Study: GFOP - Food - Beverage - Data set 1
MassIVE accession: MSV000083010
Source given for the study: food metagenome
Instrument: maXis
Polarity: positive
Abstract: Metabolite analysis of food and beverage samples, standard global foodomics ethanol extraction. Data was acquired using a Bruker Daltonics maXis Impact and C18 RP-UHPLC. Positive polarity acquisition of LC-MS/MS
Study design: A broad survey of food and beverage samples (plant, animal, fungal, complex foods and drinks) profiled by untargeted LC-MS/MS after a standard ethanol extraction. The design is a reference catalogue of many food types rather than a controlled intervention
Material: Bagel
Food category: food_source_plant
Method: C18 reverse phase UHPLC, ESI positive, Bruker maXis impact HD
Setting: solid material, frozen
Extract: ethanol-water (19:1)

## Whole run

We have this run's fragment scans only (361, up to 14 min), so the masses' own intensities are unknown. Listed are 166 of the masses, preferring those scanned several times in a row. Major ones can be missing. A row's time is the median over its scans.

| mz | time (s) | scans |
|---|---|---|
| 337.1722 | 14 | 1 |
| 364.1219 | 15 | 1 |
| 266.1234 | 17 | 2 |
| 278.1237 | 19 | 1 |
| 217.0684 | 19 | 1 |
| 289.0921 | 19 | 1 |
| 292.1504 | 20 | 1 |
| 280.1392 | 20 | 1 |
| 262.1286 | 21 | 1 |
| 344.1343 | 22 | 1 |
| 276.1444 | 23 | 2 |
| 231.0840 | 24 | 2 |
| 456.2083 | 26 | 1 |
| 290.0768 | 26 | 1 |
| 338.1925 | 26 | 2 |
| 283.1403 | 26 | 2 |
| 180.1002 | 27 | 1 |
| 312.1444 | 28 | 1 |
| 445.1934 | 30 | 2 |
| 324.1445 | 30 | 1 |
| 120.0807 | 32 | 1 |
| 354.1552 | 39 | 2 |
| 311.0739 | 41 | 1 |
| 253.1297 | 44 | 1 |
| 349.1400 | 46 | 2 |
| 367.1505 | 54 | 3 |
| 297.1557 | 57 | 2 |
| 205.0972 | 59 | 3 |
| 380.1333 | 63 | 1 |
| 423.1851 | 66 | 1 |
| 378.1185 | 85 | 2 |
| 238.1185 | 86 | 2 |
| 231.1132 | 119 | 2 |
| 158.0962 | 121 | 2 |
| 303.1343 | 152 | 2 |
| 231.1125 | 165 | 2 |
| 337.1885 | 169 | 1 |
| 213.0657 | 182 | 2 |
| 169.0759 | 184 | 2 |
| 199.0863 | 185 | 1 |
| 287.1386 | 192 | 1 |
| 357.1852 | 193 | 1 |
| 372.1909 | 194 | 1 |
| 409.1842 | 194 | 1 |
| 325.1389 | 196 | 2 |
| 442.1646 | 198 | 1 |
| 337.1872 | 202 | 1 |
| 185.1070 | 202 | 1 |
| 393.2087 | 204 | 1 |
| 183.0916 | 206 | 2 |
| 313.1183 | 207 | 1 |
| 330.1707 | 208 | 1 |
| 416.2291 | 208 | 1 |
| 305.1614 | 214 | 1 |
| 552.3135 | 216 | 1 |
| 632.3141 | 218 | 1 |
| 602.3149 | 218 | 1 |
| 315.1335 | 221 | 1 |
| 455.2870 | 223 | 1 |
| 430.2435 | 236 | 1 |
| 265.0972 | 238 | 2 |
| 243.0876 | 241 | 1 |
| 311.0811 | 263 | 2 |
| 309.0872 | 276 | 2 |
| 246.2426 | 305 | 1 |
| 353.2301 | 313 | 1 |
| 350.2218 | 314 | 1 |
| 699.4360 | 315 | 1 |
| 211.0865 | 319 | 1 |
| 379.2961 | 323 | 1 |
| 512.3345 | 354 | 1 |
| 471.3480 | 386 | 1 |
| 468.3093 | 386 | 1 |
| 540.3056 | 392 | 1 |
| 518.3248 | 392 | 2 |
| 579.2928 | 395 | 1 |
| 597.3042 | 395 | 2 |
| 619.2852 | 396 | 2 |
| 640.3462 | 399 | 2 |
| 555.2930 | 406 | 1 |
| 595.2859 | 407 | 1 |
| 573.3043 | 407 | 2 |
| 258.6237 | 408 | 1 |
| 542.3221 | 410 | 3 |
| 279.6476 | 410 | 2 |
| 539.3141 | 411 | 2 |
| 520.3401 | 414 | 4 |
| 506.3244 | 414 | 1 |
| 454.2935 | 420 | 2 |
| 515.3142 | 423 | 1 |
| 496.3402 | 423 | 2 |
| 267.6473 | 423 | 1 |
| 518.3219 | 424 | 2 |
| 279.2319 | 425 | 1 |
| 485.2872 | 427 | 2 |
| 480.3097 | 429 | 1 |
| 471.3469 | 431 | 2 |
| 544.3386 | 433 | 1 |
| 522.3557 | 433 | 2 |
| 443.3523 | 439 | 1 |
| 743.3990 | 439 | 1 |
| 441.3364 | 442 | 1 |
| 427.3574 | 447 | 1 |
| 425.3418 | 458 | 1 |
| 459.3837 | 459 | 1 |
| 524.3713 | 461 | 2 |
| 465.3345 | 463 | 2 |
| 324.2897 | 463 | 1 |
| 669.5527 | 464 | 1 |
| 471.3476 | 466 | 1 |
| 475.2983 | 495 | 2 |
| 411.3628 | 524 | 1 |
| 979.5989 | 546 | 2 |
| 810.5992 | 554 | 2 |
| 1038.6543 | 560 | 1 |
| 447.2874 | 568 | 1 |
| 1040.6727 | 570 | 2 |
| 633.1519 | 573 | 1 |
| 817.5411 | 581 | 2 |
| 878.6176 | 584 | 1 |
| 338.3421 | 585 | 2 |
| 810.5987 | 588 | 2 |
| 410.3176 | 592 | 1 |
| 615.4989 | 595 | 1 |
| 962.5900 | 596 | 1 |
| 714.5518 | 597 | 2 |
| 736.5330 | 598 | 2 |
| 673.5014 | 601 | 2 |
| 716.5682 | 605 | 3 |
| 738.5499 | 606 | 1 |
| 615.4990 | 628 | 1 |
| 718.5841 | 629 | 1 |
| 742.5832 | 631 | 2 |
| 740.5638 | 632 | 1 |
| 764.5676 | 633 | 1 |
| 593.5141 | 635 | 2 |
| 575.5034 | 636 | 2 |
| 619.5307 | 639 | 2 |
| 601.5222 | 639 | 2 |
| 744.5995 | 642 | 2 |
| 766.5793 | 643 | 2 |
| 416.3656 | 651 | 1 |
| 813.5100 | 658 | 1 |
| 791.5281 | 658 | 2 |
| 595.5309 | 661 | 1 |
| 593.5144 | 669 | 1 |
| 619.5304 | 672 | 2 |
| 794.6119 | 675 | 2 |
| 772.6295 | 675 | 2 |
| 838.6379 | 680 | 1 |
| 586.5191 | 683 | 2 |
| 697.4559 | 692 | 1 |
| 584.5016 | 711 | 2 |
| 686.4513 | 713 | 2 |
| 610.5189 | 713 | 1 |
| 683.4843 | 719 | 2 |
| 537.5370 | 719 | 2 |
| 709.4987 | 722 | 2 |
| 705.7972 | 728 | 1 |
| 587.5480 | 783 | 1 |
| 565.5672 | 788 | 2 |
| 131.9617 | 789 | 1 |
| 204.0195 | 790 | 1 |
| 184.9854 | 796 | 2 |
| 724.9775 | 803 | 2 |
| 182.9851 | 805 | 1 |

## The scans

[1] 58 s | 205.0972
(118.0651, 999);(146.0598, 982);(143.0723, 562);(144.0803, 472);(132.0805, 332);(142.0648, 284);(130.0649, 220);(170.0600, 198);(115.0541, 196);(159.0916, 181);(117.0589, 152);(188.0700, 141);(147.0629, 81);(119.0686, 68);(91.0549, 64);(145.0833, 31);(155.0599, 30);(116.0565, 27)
Assigned product ions: 146.0598 C9H8NO+, 144.0803 C10H10N+, 142.0648 C10H8N+, 132.0805 C9H10N+, 130.0649 C9H8N+, 118.0651 C8H8N+. Neutral formula C11H12N2O2 ([M+H]+); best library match Tryptophan, SMILES NC(Cc1c[nH]c2ccccc12)C(=O)O. Stereochemistry is not determined.

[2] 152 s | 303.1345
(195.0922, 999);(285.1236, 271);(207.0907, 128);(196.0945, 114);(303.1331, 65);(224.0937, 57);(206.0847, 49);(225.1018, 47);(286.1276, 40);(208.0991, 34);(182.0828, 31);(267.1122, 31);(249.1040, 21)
Precursor loses H2O to 285.1236. Tentatively Aspergillspin B, OCC(O)C(O)CC(O)c1nccc2c1[nH]c1ccccc12 (C16H18N2O4, [M+H]+). Likely class: Harmala alkaloids.
Ranked candidates for C16H18N2O4 [M+H]+:
Aspergillspin B, OCC(O)C(O)CC(O)c1nccc2c1[nH]c1ccccc12: 0.63
something else: 0.37

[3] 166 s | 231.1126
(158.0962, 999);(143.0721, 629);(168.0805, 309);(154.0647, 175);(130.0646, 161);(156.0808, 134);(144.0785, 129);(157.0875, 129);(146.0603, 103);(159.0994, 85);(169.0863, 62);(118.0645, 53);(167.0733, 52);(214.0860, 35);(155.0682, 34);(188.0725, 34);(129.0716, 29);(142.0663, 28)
C13H14N2O2, seen as [M+H]+. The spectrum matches Tetrahydroharman-3-carboxylic acid, CC1NC(C(=O)O)Cc2c1[nH]c1ccccc21 (MSI level 2). No standard was run, so an isomer is possible.

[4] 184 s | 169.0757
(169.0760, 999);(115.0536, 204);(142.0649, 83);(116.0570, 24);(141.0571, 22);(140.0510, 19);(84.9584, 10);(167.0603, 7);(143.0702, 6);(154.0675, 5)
Precursor loses HCN to 142.0649. Peaks explained: 142.0649 C10H8N+, 115.0536 C9H7+. Tentatively Norharman, c1ccc2c(c1)[nH]c1cnccc12 (C11H8N2, [M+H]+). Likely class: Indoles and derivatives.
Ranked candidates for C11H8N2 [M+H]+:
Norharman, c1ccc2c(c1)[nH]c1cnccc12: 0.58
5-Carboline, c1ccc2c(c1)[nH]c1ccncc12: 0.05
something else: 0.37

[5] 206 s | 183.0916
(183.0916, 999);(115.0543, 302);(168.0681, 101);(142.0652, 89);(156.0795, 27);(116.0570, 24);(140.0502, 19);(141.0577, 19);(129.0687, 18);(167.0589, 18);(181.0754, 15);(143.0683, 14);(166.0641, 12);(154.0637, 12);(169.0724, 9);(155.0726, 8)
Peaks explained: 166.0641 C12H8N+, 142.0652 C10H8N+, 140.0502 C10H6N+, 115.0543 C9H7+. Harman, Cc1nccc2c1[nH]c1ccccc12; C12H10N2, [M+H]+. No standard was run.
Ranked candidates for C12H10N2 [M+H]+:
Harman, Cc1nccc2c1[nH]c1ccccc12: 0.93
something else: 0.07

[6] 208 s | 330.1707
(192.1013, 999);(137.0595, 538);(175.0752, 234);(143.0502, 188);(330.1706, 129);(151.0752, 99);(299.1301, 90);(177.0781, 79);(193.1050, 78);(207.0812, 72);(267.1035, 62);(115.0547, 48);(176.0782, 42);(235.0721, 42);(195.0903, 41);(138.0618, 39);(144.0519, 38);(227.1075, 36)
Assigned product ions: 192.1013 C11H14NO2+, 175.0752 C11H11O2+, 137.0595 C8H9O2+. Putatively Reticuline (C19H23NO4, [M+H]+): COc1ccc(CC2c3cc(O)c(OC)cc3CCN2C)cc1O. Class: Isoquinolines and derivatives.

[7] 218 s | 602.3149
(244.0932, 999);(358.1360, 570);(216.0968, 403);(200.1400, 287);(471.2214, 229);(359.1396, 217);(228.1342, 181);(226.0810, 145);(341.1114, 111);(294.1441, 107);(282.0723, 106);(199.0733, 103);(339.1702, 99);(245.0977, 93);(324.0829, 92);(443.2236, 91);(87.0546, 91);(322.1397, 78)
[M+H]+ of C25H43N7O10; a weak lead is CC(C)CC(NC(=O)C(CC(C)C)NC(=O)C(CC(N)=O)NC(=O)C(CCC(=O)O)NC(=O)C(N)CC(N)=O)C(=O)O or something close to it.
Ranked candidates for C25H43N7O10 [M+H]+:
CC(C)CC(NC(=O)C(CC(C)C)NC(=O)C(CC(N)=O)NC(=O)C(CCC(=O)O)NC(=O)C(N)CC(N)=O)C(=O)O: 0.18
CCC(C)C(NC(=O)C(CC(N)=O)NC(=O)C(CCC(=O)O)NC(=O)C(N)CC(N)=O)C(=O)NC(CC(C)C)C(=O)O (in silico): 0.03
something else: 0.79

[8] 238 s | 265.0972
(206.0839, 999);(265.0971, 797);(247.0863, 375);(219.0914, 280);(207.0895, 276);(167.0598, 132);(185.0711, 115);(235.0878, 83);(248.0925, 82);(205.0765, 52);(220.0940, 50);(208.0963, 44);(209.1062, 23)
Precursor loses H2O to 247.0863, CH2O2 to 219.0914. [M+H]+ of C16H12N2O2, probably Perlolyrine, OCc1ccc(-c2nccc3c2[nH]c2ccccc23)o1.
Ranked candidates for C16H12N2O2 [M+H]+:
Perlolyrine, OCc1ccc(-c2nccc3c2[nH]c2ccccc23)o1: 0.74
something else: 0.26

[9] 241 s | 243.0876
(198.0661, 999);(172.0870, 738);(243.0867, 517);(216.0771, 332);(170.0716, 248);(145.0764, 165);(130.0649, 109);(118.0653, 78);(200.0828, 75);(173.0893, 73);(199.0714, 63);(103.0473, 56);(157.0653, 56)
Fragments: 216.0771 C11H10N3O2+, 198.0661 C11H8N3O+, 172.0870 C10H10N3+, 170.0716 C10H8N3+. [M+H]+ of lumichrome (C12H10N4O2); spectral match. Cc1cc2nc3[nH]c(=O)[nH]c(=O)c3nc2cc1C Isomers are not excluded. (Organoheterocyclic compounds / Pteridines and derivatives)

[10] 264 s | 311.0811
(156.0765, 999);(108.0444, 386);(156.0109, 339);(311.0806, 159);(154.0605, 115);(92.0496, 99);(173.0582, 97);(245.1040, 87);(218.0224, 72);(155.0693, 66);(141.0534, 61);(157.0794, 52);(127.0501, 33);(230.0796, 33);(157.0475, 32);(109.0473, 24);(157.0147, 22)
Assigned ions: 156.0765 C6H10N3O2+, 156.0109 C6H6NO2S+, 154.0605 C6H8N3O2+, 108.0444 C6H6NO+. [M+H]+ of C12H14N4O4S, probably Sulfadimethoxine, COc1cc(NS(=O)(=O)c2ccc(N)cc2)nc(OC)n1. Likely class: Benzene and substituted derivatives.
Ranked candidates for C12H14N4O4S [M+H]+:
Sulfadimethoxine, COc1cc(NS(=O)(=O)c2ccc(N)cc2)nc(OC)n1: 0.79
sulphamoprine, COc1cc(OC)nc(NS(=O)(=O)c2ccc(N)cc2)n1: 0.09
Sulfadoxine, COc1ncnc(NS(=O)(=O)c2ccc(N)cc2)c1OC: 0.05
something else: 0.07

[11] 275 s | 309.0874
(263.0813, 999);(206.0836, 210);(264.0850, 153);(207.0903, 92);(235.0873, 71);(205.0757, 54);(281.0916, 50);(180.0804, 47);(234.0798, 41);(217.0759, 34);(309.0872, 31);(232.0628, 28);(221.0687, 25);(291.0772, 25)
Precursor loses CH2O2 to 263.0813. [M+H]+ of C17H12N2O4, probably Flazin, O=C(O)c1cc2c([nH]c3ccccc32)c(-c2ccc(CO)o2)n1. Likely class: Harmala alkaloids.
Ranked candidates for C17H12N2O4 [M+H]+:
Flazin, O=C(O)c1cc2c([nH]c3ccccc32)c(-c2ccc(CO)o2)n1: 0.81
something else: 0.19

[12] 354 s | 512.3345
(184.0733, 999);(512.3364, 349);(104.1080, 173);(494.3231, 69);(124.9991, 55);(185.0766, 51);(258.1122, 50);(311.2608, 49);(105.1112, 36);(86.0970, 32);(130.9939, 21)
Fragment formulas: 494.3231 C24H49NO7P+, 184.0733 C5H15NO4P+. Tentatively the lipid LPC 16:0;O (C24H50NO8P, [M+H]+).

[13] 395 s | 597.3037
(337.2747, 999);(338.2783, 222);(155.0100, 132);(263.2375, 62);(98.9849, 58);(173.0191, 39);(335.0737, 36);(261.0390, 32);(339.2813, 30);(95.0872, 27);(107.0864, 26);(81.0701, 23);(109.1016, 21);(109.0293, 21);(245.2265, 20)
Peaks explained: 337.2747 C21H37O3+, 155.0100 C3H8O5P+. Tentatively the lipid LPI 18:2 (C27H49O12P, [M+H]+).

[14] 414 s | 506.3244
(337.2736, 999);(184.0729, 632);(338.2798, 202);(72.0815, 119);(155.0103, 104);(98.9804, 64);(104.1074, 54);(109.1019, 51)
Assigned product ions: 337.2736 C21H37O3+, 184.0729 C5H15NO4P+, 155.0103 C3H8O5P+, 72.0815 C4H10N+. Level 3: LPC 17:2 | C25H48NO7P | [M+H]+.

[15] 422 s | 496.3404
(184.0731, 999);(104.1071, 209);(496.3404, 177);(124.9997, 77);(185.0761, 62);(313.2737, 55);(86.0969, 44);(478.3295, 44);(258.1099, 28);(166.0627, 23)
Fragments: 313.2737 C19H37O3+, 184.0731 C5H15NO4P+, 124.9997 C2H6O4P+, 104.1071 C5H14NO+. Level 3: LPC 16:0 | C24H50NO7P | [M+H]+.

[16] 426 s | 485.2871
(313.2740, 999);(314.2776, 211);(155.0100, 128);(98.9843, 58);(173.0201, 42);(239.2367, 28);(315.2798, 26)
LPG 16:0, C22H45O9P, [M+H]+ (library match).

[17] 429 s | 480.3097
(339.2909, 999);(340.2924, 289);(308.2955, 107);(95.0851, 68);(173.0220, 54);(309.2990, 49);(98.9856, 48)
LPE 18:1, C23H46NO7P, [M+H]+; lysophosphatidylethanolamine by its class-specific fragments. The chain is known only by its carbons and double bonds.

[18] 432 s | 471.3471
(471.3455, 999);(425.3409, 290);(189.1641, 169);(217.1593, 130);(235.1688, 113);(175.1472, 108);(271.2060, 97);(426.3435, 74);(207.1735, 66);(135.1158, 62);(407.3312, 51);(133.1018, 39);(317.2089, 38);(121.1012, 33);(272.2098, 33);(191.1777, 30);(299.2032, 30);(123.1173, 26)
Neutral losses: CH2O2 (formic acid (or H2O + CO)) to 425.3409. Level 3: C30H46O4 | [M+H]+ | enoxolone or isomer | C12C(=O)C=C3C4CC(C)(C(=O)O)CCC4(C)CCC3(C)C1(C)CCC1C(C)(C)C(O)CCC12C Alternative with the same formula: CC1(C(=O)O)CCC2(C)CCC3(C)C(=C2C1)CC(=O)C1C2(C)CCC(O)C(C)(C)C2CCC13C.

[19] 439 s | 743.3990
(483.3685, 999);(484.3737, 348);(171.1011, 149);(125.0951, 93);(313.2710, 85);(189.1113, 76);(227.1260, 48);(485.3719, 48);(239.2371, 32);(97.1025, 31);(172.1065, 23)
Tentatively the lipid PI 25:1;O2 (C34H63O15P, [M+H]+).

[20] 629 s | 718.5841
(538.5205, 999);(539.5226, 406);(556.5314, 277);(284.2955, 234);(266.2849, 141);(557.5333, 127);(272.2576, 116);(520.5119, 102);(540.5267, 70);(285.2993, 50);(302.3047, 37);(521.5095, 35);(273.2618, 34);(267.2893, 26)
Precursor loses C6H10O5 to 556.5314, C6H12O6 to 538.5205. Assigned ions: 556.5314 C34H70NO4+, 538.5205 C34H68NO3+. Likely the lipid HexCer 34:0;O3 (C40H79NO9, [M+H]+).

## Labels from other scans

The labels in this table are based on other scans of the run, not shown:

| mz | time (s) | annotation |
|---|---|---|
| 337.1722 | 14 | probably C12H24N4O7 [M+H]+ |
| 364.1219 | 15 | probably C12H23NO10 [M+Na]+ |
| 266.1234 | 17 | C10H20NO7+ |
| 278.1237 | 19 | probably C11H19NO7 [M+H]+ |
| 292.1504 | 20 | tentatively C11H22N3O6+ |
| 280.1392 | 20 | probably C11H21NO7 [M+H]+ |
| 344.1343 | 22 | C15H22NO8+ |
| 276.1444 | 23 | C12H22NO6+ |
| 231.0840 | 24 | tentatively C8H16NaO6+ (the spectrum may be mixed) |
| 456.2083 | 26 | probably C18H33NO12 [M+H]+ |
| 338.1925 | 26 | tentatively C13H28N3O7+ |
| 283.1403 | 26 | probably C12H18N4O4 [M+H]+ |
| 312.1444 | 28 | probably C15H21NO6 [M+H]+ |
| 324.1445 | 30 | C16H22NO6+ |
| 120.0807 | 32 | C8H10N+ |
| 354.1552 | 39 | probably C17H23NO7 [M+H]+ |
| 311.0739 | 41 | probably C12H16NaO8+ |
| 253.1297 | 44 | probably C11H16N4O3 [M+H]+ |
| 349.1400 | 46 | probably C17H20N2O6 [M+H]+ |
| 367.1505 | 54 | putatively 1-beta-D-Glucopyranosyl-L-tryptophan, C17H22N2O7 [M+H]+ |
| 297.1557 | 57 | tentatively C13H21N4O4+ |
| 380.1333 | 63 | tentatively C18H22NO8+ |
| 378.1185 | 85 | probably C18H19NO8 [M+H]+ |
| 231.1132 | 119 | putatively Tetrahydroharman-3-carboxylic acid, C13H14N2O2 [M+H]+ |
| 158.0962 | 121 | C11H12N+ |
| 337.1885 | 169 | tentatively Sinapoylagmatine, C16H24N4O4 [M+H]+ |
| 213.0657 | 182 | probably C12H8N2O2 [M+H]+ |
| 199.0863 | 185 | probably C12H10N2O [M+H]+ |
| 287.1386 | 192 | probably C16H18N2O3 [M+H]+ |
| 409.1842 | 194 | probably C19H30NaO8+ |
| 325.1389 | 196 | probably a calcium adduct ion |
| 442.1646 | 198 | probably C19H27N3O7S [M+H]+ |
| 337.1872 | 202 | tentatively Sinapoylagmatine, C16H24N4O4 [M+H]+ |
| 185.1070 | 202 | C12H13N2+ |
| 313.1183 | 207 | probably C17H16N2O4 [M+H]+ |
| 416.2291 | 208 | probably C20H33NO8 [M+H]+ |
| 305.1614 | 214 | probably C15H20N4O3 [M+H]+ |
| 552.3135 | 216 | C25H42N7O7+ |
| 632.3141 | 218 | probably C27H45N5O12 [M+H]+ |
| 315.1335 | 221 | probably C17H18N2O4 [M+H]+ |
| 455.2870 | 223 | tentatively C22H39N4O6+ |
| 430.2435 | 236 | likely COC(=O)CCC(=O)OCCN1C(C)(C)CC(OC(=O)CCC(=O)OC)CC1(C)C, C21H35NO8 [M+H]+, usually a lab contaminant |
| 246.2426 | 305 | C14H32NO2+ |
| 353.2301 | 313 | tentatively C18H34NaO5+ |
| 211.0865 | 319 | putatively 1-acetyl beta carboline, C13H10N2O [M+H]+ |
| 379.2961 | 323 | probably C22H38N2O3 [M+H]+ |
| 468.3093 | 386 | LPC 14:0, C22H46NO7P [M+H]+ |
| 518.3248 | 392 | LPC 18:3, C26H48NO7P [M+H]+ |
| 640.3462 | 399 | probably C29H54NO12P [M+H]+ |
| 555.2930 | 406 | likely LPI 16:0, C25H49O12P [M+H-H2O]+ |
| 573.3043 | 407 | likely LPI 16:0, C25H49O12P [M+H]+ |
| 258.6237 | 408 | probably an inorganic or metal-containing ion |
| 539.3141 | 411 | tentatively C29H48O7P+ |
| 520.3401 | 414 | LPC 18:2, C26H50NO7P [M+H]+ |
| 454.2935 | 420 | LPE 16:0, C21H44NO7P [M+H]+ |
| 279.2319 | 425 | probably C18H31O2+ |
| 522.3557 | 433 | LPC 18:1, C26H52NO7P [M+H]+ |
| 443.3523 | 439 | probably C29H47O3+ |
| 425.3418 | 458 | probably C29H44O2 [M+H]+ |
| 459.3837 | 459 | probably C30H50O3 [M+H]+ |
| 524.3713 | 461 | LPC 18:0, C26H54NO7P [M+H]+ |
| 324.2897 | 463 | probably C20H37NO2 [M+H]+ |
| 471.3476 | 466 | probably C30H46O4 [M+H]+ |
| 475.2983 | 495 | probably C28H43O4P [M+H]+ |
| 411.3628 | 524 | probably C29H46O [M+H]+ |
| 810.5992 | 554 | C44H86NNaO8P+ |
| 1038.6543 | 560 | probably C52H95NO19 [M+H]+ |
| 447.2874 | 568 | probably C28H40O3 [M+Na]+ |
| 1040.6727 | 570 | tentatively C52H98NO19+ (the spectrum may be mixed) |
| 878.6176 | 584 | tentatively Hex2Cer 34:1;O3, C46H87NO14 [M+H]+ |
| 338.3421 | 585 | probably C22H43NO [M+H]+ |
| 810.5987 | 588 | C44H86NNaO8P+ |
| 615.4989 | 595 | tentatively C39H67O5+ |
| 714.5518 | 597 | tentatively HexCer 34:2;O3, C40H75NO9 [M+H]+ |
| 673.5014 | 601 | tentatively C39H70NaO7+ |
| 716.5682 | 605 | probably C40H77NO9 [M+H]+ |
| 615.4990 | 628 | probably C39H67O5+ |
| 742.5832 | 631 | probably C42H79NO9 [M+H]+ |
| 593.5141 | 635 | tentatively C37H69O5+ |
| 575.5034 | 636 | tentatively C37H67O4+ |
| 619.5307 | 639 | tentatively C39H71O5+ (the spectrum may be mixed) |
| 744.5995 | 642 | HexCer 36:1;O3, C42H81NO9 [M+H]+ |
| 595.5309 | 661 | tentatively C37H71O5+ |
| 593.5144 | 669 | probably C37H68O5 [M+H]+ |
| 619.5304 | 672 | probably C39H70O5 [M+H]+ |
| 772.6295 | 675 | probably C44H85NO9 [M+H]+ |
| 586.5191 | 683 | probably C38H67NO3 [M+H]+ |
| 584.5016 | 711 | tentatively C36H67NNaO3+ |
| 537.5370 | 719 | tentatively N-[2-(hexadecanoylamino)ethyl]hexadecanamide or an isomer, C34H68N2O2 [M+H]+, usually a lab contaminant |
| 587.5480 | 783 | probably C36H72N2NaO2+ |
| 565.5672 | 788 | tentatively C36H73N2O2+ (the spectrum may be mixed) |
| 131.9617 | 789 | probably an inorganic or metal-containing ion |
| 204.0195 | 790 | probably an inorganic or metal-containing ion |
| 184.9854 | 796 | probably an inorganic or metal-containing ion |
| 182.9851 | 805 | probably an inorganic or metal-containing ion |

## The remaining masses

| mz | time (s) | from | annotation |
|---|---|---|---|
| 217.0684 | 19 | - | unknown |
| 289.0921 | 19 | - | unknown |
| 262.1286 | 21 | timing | probably [M+H-H2O]+ of the molecule that gives 280.1392 (C11H21NO7) |
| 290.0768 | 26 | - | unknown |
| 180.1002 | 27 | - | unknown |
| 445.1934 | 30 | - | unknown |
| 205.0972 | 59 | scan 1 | putatively Tryptophan, C11H12N2O2 [M+H]+ |
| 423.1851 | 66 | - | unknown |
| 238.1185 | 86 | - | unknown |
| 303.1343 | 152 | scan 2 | tentatively Aspergillspin B, C16H18N2O4 [M+H]+ |
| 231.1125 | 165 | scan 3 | putatively Tetrahydroharman-3-carboxylic acid, C13H14N2O2 [M+H]+ |
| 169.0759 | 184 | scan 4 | tentatively Norharman, C11H8N2 [M+H]+ |
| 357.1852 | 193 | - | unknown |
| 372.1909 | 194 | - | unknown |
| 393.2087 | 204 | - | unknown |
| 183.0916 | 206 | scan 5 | Harman, C12H10N2 [M+H]+ |
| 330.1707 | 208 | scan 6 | putatively Reticuline, C19H23NO4 [M+H]+ |
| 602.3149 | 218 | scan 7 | tentatively CC(C)CC(NC(=O)C(CC(C)C)NC(=O)C(CC(N)=O)NC(=O)C(CCC(=O)O)NC(=O)C(N)CC(N)=O)C(=O)O or an isomer, C25H43N7O10 [M+H]+ |
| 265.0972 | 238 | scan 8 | likely Perlolyrine, C16H12N2O2 [M+H]+ |
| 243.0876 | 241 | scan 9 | putatively lumichrome, C12H10N4O2 [M+H]+ |
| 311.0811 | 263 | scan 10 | likely Sulfadimethoxine, C12H14N4O4S [M+H]+, often an added standard |
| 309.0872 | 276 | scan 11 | likely Flazin, C17H12N2O4 [M+H]+ |
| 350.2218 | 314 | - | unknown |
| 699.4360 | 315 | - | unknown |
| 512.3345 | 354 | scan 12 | tentatively LPC 16:0;O, C24H50NO8P [M+H]+ |
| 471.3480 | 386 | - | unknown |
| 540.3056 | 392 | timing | probably [M+Na]+ of the molecule that gives 518.3248 (LPC 18:3) |
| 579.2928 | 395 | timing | probably [M+H-H2O]+ of the molecule that gives 597.3042 (tentatively LPI 18:2) |
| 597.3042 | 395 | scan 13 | tentatively LPI 18:2, C27H49O12P [M+H]+ |
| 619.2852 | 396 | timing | probably [M+Na]+ of the molecule that gives 597.3042 (tentatively LPI 18:2) |
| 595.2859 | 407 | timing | probably [M+Na]+ of the molecule that gives 573.3043 (likely LPI 16:0) |
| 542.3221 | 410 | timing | probably [M+Na]+ of the molecule that gives 520.3401 (LPC 18:2) |
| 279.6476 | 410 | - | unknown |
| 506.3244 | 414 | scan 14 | LPC 17:2, C25H48NO7P [M+H]+ |
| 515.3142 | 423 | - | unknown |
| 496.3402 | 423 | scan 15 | LPC 16:0, C24H50NO7P [M+H]+ |
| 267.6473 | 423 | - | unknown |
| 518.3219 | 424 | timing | probably [M+Na]+ of the molecule that gives 496.3402 (LPC 16:0) |
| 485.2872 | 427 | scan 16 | putatively LPG 16:0, C22H45O9P [M+H]+ |
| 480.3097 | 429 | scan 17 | LPE 18:1, C23H46NO7P [M+H]+ |
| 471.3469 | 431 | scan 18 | tentatively enoxolone or an isomer, C30H46O4 [M+H]+ |
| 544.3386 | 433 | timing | probably [M+Na]+ of the molecule that gives 522.3557 (LPC 18:1) |
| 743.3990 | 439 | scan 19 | tentatively PI 25:1;O2, C34H63O15P [M+H]+ |
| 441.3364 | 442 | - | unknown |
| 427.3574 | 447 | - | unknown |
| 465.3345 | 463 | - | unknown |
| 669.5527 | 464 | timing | probably [2M+Na]+ of the molecule that gives 324.2897 (C20H37NO2) |
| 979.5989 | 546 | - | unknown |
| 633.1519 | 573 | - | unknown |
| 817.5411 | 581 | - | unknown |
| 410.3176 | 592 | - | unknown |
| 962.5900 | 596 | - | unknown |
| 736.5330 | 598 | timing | probably [M+Na]+ of the molecule that gives 714.5518 (tentatively HexCer 34:2;O3) |
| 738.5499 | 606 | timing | probably [M+Na]+ of the molecule that gives 716.5682 (C40H77NO9) |
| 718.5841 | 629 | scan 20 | likely HexCer 34:0;O3, C40H79NO9 [M+H]+ |
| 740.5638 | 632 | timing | probably [M+Na]+ of the molecule that gives 718.5841 (likely HexCer 34:0;O3) |
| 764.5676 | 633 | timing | probably [M+Na]+ of the molecule that gives 742.5832 (C42H79NO9) |
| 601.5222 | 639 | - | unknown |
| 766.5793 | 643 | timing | probably [M+Na]+ of the molecule that gives 744.5995 (HexCer 36:1;O3) |
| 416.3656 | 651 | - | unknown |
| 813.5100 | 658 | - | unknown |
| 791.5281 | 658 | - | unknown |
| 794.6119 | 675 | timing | probably [M+Na]+ of the molecule that gives 772.6295 (C44H85NO9) |
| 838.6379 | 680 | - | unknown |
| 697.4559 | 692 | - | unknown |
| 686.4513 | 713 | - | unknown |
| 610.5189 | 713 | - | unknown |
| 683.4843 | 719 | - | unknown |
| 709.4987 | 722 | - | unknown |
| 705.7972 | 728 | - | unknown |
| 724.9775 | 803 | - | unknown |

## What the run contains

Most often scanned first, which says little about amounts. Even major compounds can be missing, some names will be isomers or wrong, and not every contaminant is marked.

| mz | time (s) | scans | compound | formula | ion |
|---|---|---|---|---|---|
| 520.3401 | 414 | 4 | LPC 18:2 | C26H50NO7P | [M+H]+ |
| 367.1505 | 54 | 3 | putatively 1-beta-D-Glucopyranosyl-L-tryptophan | C17H22N2O7 | [M+H]+ |
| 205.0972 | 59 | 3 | putatively Tryptophan | C11H12N2O2 | [M+H]+ |
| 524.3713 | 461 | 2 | LPC 18:0 | C26H54NO7P | [M+H]+ |
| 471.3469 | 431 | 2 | tentatively enoxolone or an isomer | C30H46O4 | [M+H]+ |
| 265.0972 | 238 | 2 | likely Perlolyrine | C16H12N2O2 | [M+H]+ |
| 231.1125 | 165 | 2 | putatively Tetrahydroharman-3-carboxylic acid | C13H14N2O2 | [M+H]+ |
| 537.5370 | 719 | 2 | tentatively N-[2-(hexadecanoylamino)ethyl]hexadecanamide or an isomer, usually a lab contaminant | C34H68N2O2 | [M+H]+ |
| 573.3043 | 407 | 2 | likely LPI 16:0 | C25H49O12P | [M+H]+ |
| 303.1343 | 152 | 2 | tentatively Aspergillspin B | C16H18N2O4 | [M+H]+ |
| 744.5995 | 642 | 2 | HexCer 36:1;O3 | C42H81NO9 | [M+H]+ |
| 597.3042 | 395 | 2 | tentatively LPI 18:2 | C27H49O12P | [M+H]+ |
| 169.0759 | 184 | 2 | tentatively Norharman | C11H8N2 | [M+H]+ |
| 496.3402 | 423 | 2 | LPC 16:0 | C24H50NO7P | [M+H]+ |
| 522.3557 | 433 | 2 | LPC 18:1 | C26H52NO7P | [M+H]+ |
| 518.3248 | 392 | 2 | LPC 18:3 | C26H48NO7P | [M+H]+ |
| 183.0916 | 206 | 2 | Harman | C12H10N2 | [M+H]+ |
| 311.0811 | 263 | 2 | likely Sulfadimethoxine, often an added standard | C12H14N4O4S | [M+H]+ |
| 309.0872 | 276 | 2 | likely Flazin | C17H12N2O4 | [M+H]+ |
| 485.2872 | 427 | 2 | putatively LPG 16:0 | C22H45O9P | [M+H]+ |
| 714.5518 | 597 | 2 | tentatively HexCer 34:2;O3 | C40H75NO9 | [M+H]+ |
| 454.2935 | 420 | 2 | LPE 16:0 | C21H44NO7P | [M+H]+ |
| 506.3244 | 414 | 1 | LPC 17:2 | C25H48NO7P | [M+H]+ |
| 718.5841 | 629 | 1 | likely HexCer 34:0;O3 | C40H79NO9 | [M+H]+ |
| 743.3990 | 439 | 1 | tentatively PI 25:1;O2 | C34H63O15P | [M+H]+ |
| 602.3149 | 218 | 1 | tentatively CC(C)CC(NC(=O)C(CC(C)C)NC(=O)C(CC(N)=O)NC(=O)C(CCC(=O)O)NC(=O)C(N)CC(N)=O)C(=O)O or an isomer | C25H43N7O10 | [M+H]+ |
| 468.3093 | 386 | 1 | LPC 14:0 | C22H46NO7P | [M+H]+ |
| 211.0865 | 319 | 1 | putatively 1-acetyl beta carboline | C13H10N2O | [M+H]+ |
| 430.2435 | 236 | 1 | likely COC(=O)CCC(=O)OCCN1C(C)(C)CC(OC(=O)CCC(=O)OC)CC1(C)C, usually a lab contaminant | C21H35NO8 | [M+H]+ |
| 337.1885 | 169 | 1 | tentatively Sinapoylagmatine | C16H24N4O4 | [M+H]+ |
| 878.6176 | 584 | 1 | tentatively Hex2Cer 34:1;O3 | C46H87NO14 | [M+H]+ |
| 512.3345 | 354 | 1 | tentatively LPC 16:0;O | C24H50NO8P | [M+H]+ |
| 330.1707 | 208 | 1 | putatively Reticuline | C19H23NO4 | [M+H]+ |
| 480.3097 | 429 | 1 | LPE 18:1 | C23H46NO7P | [M+H]+ |
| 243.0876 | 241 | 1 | putatively lumichrome | C12H10N4O2 | [M+H]+ |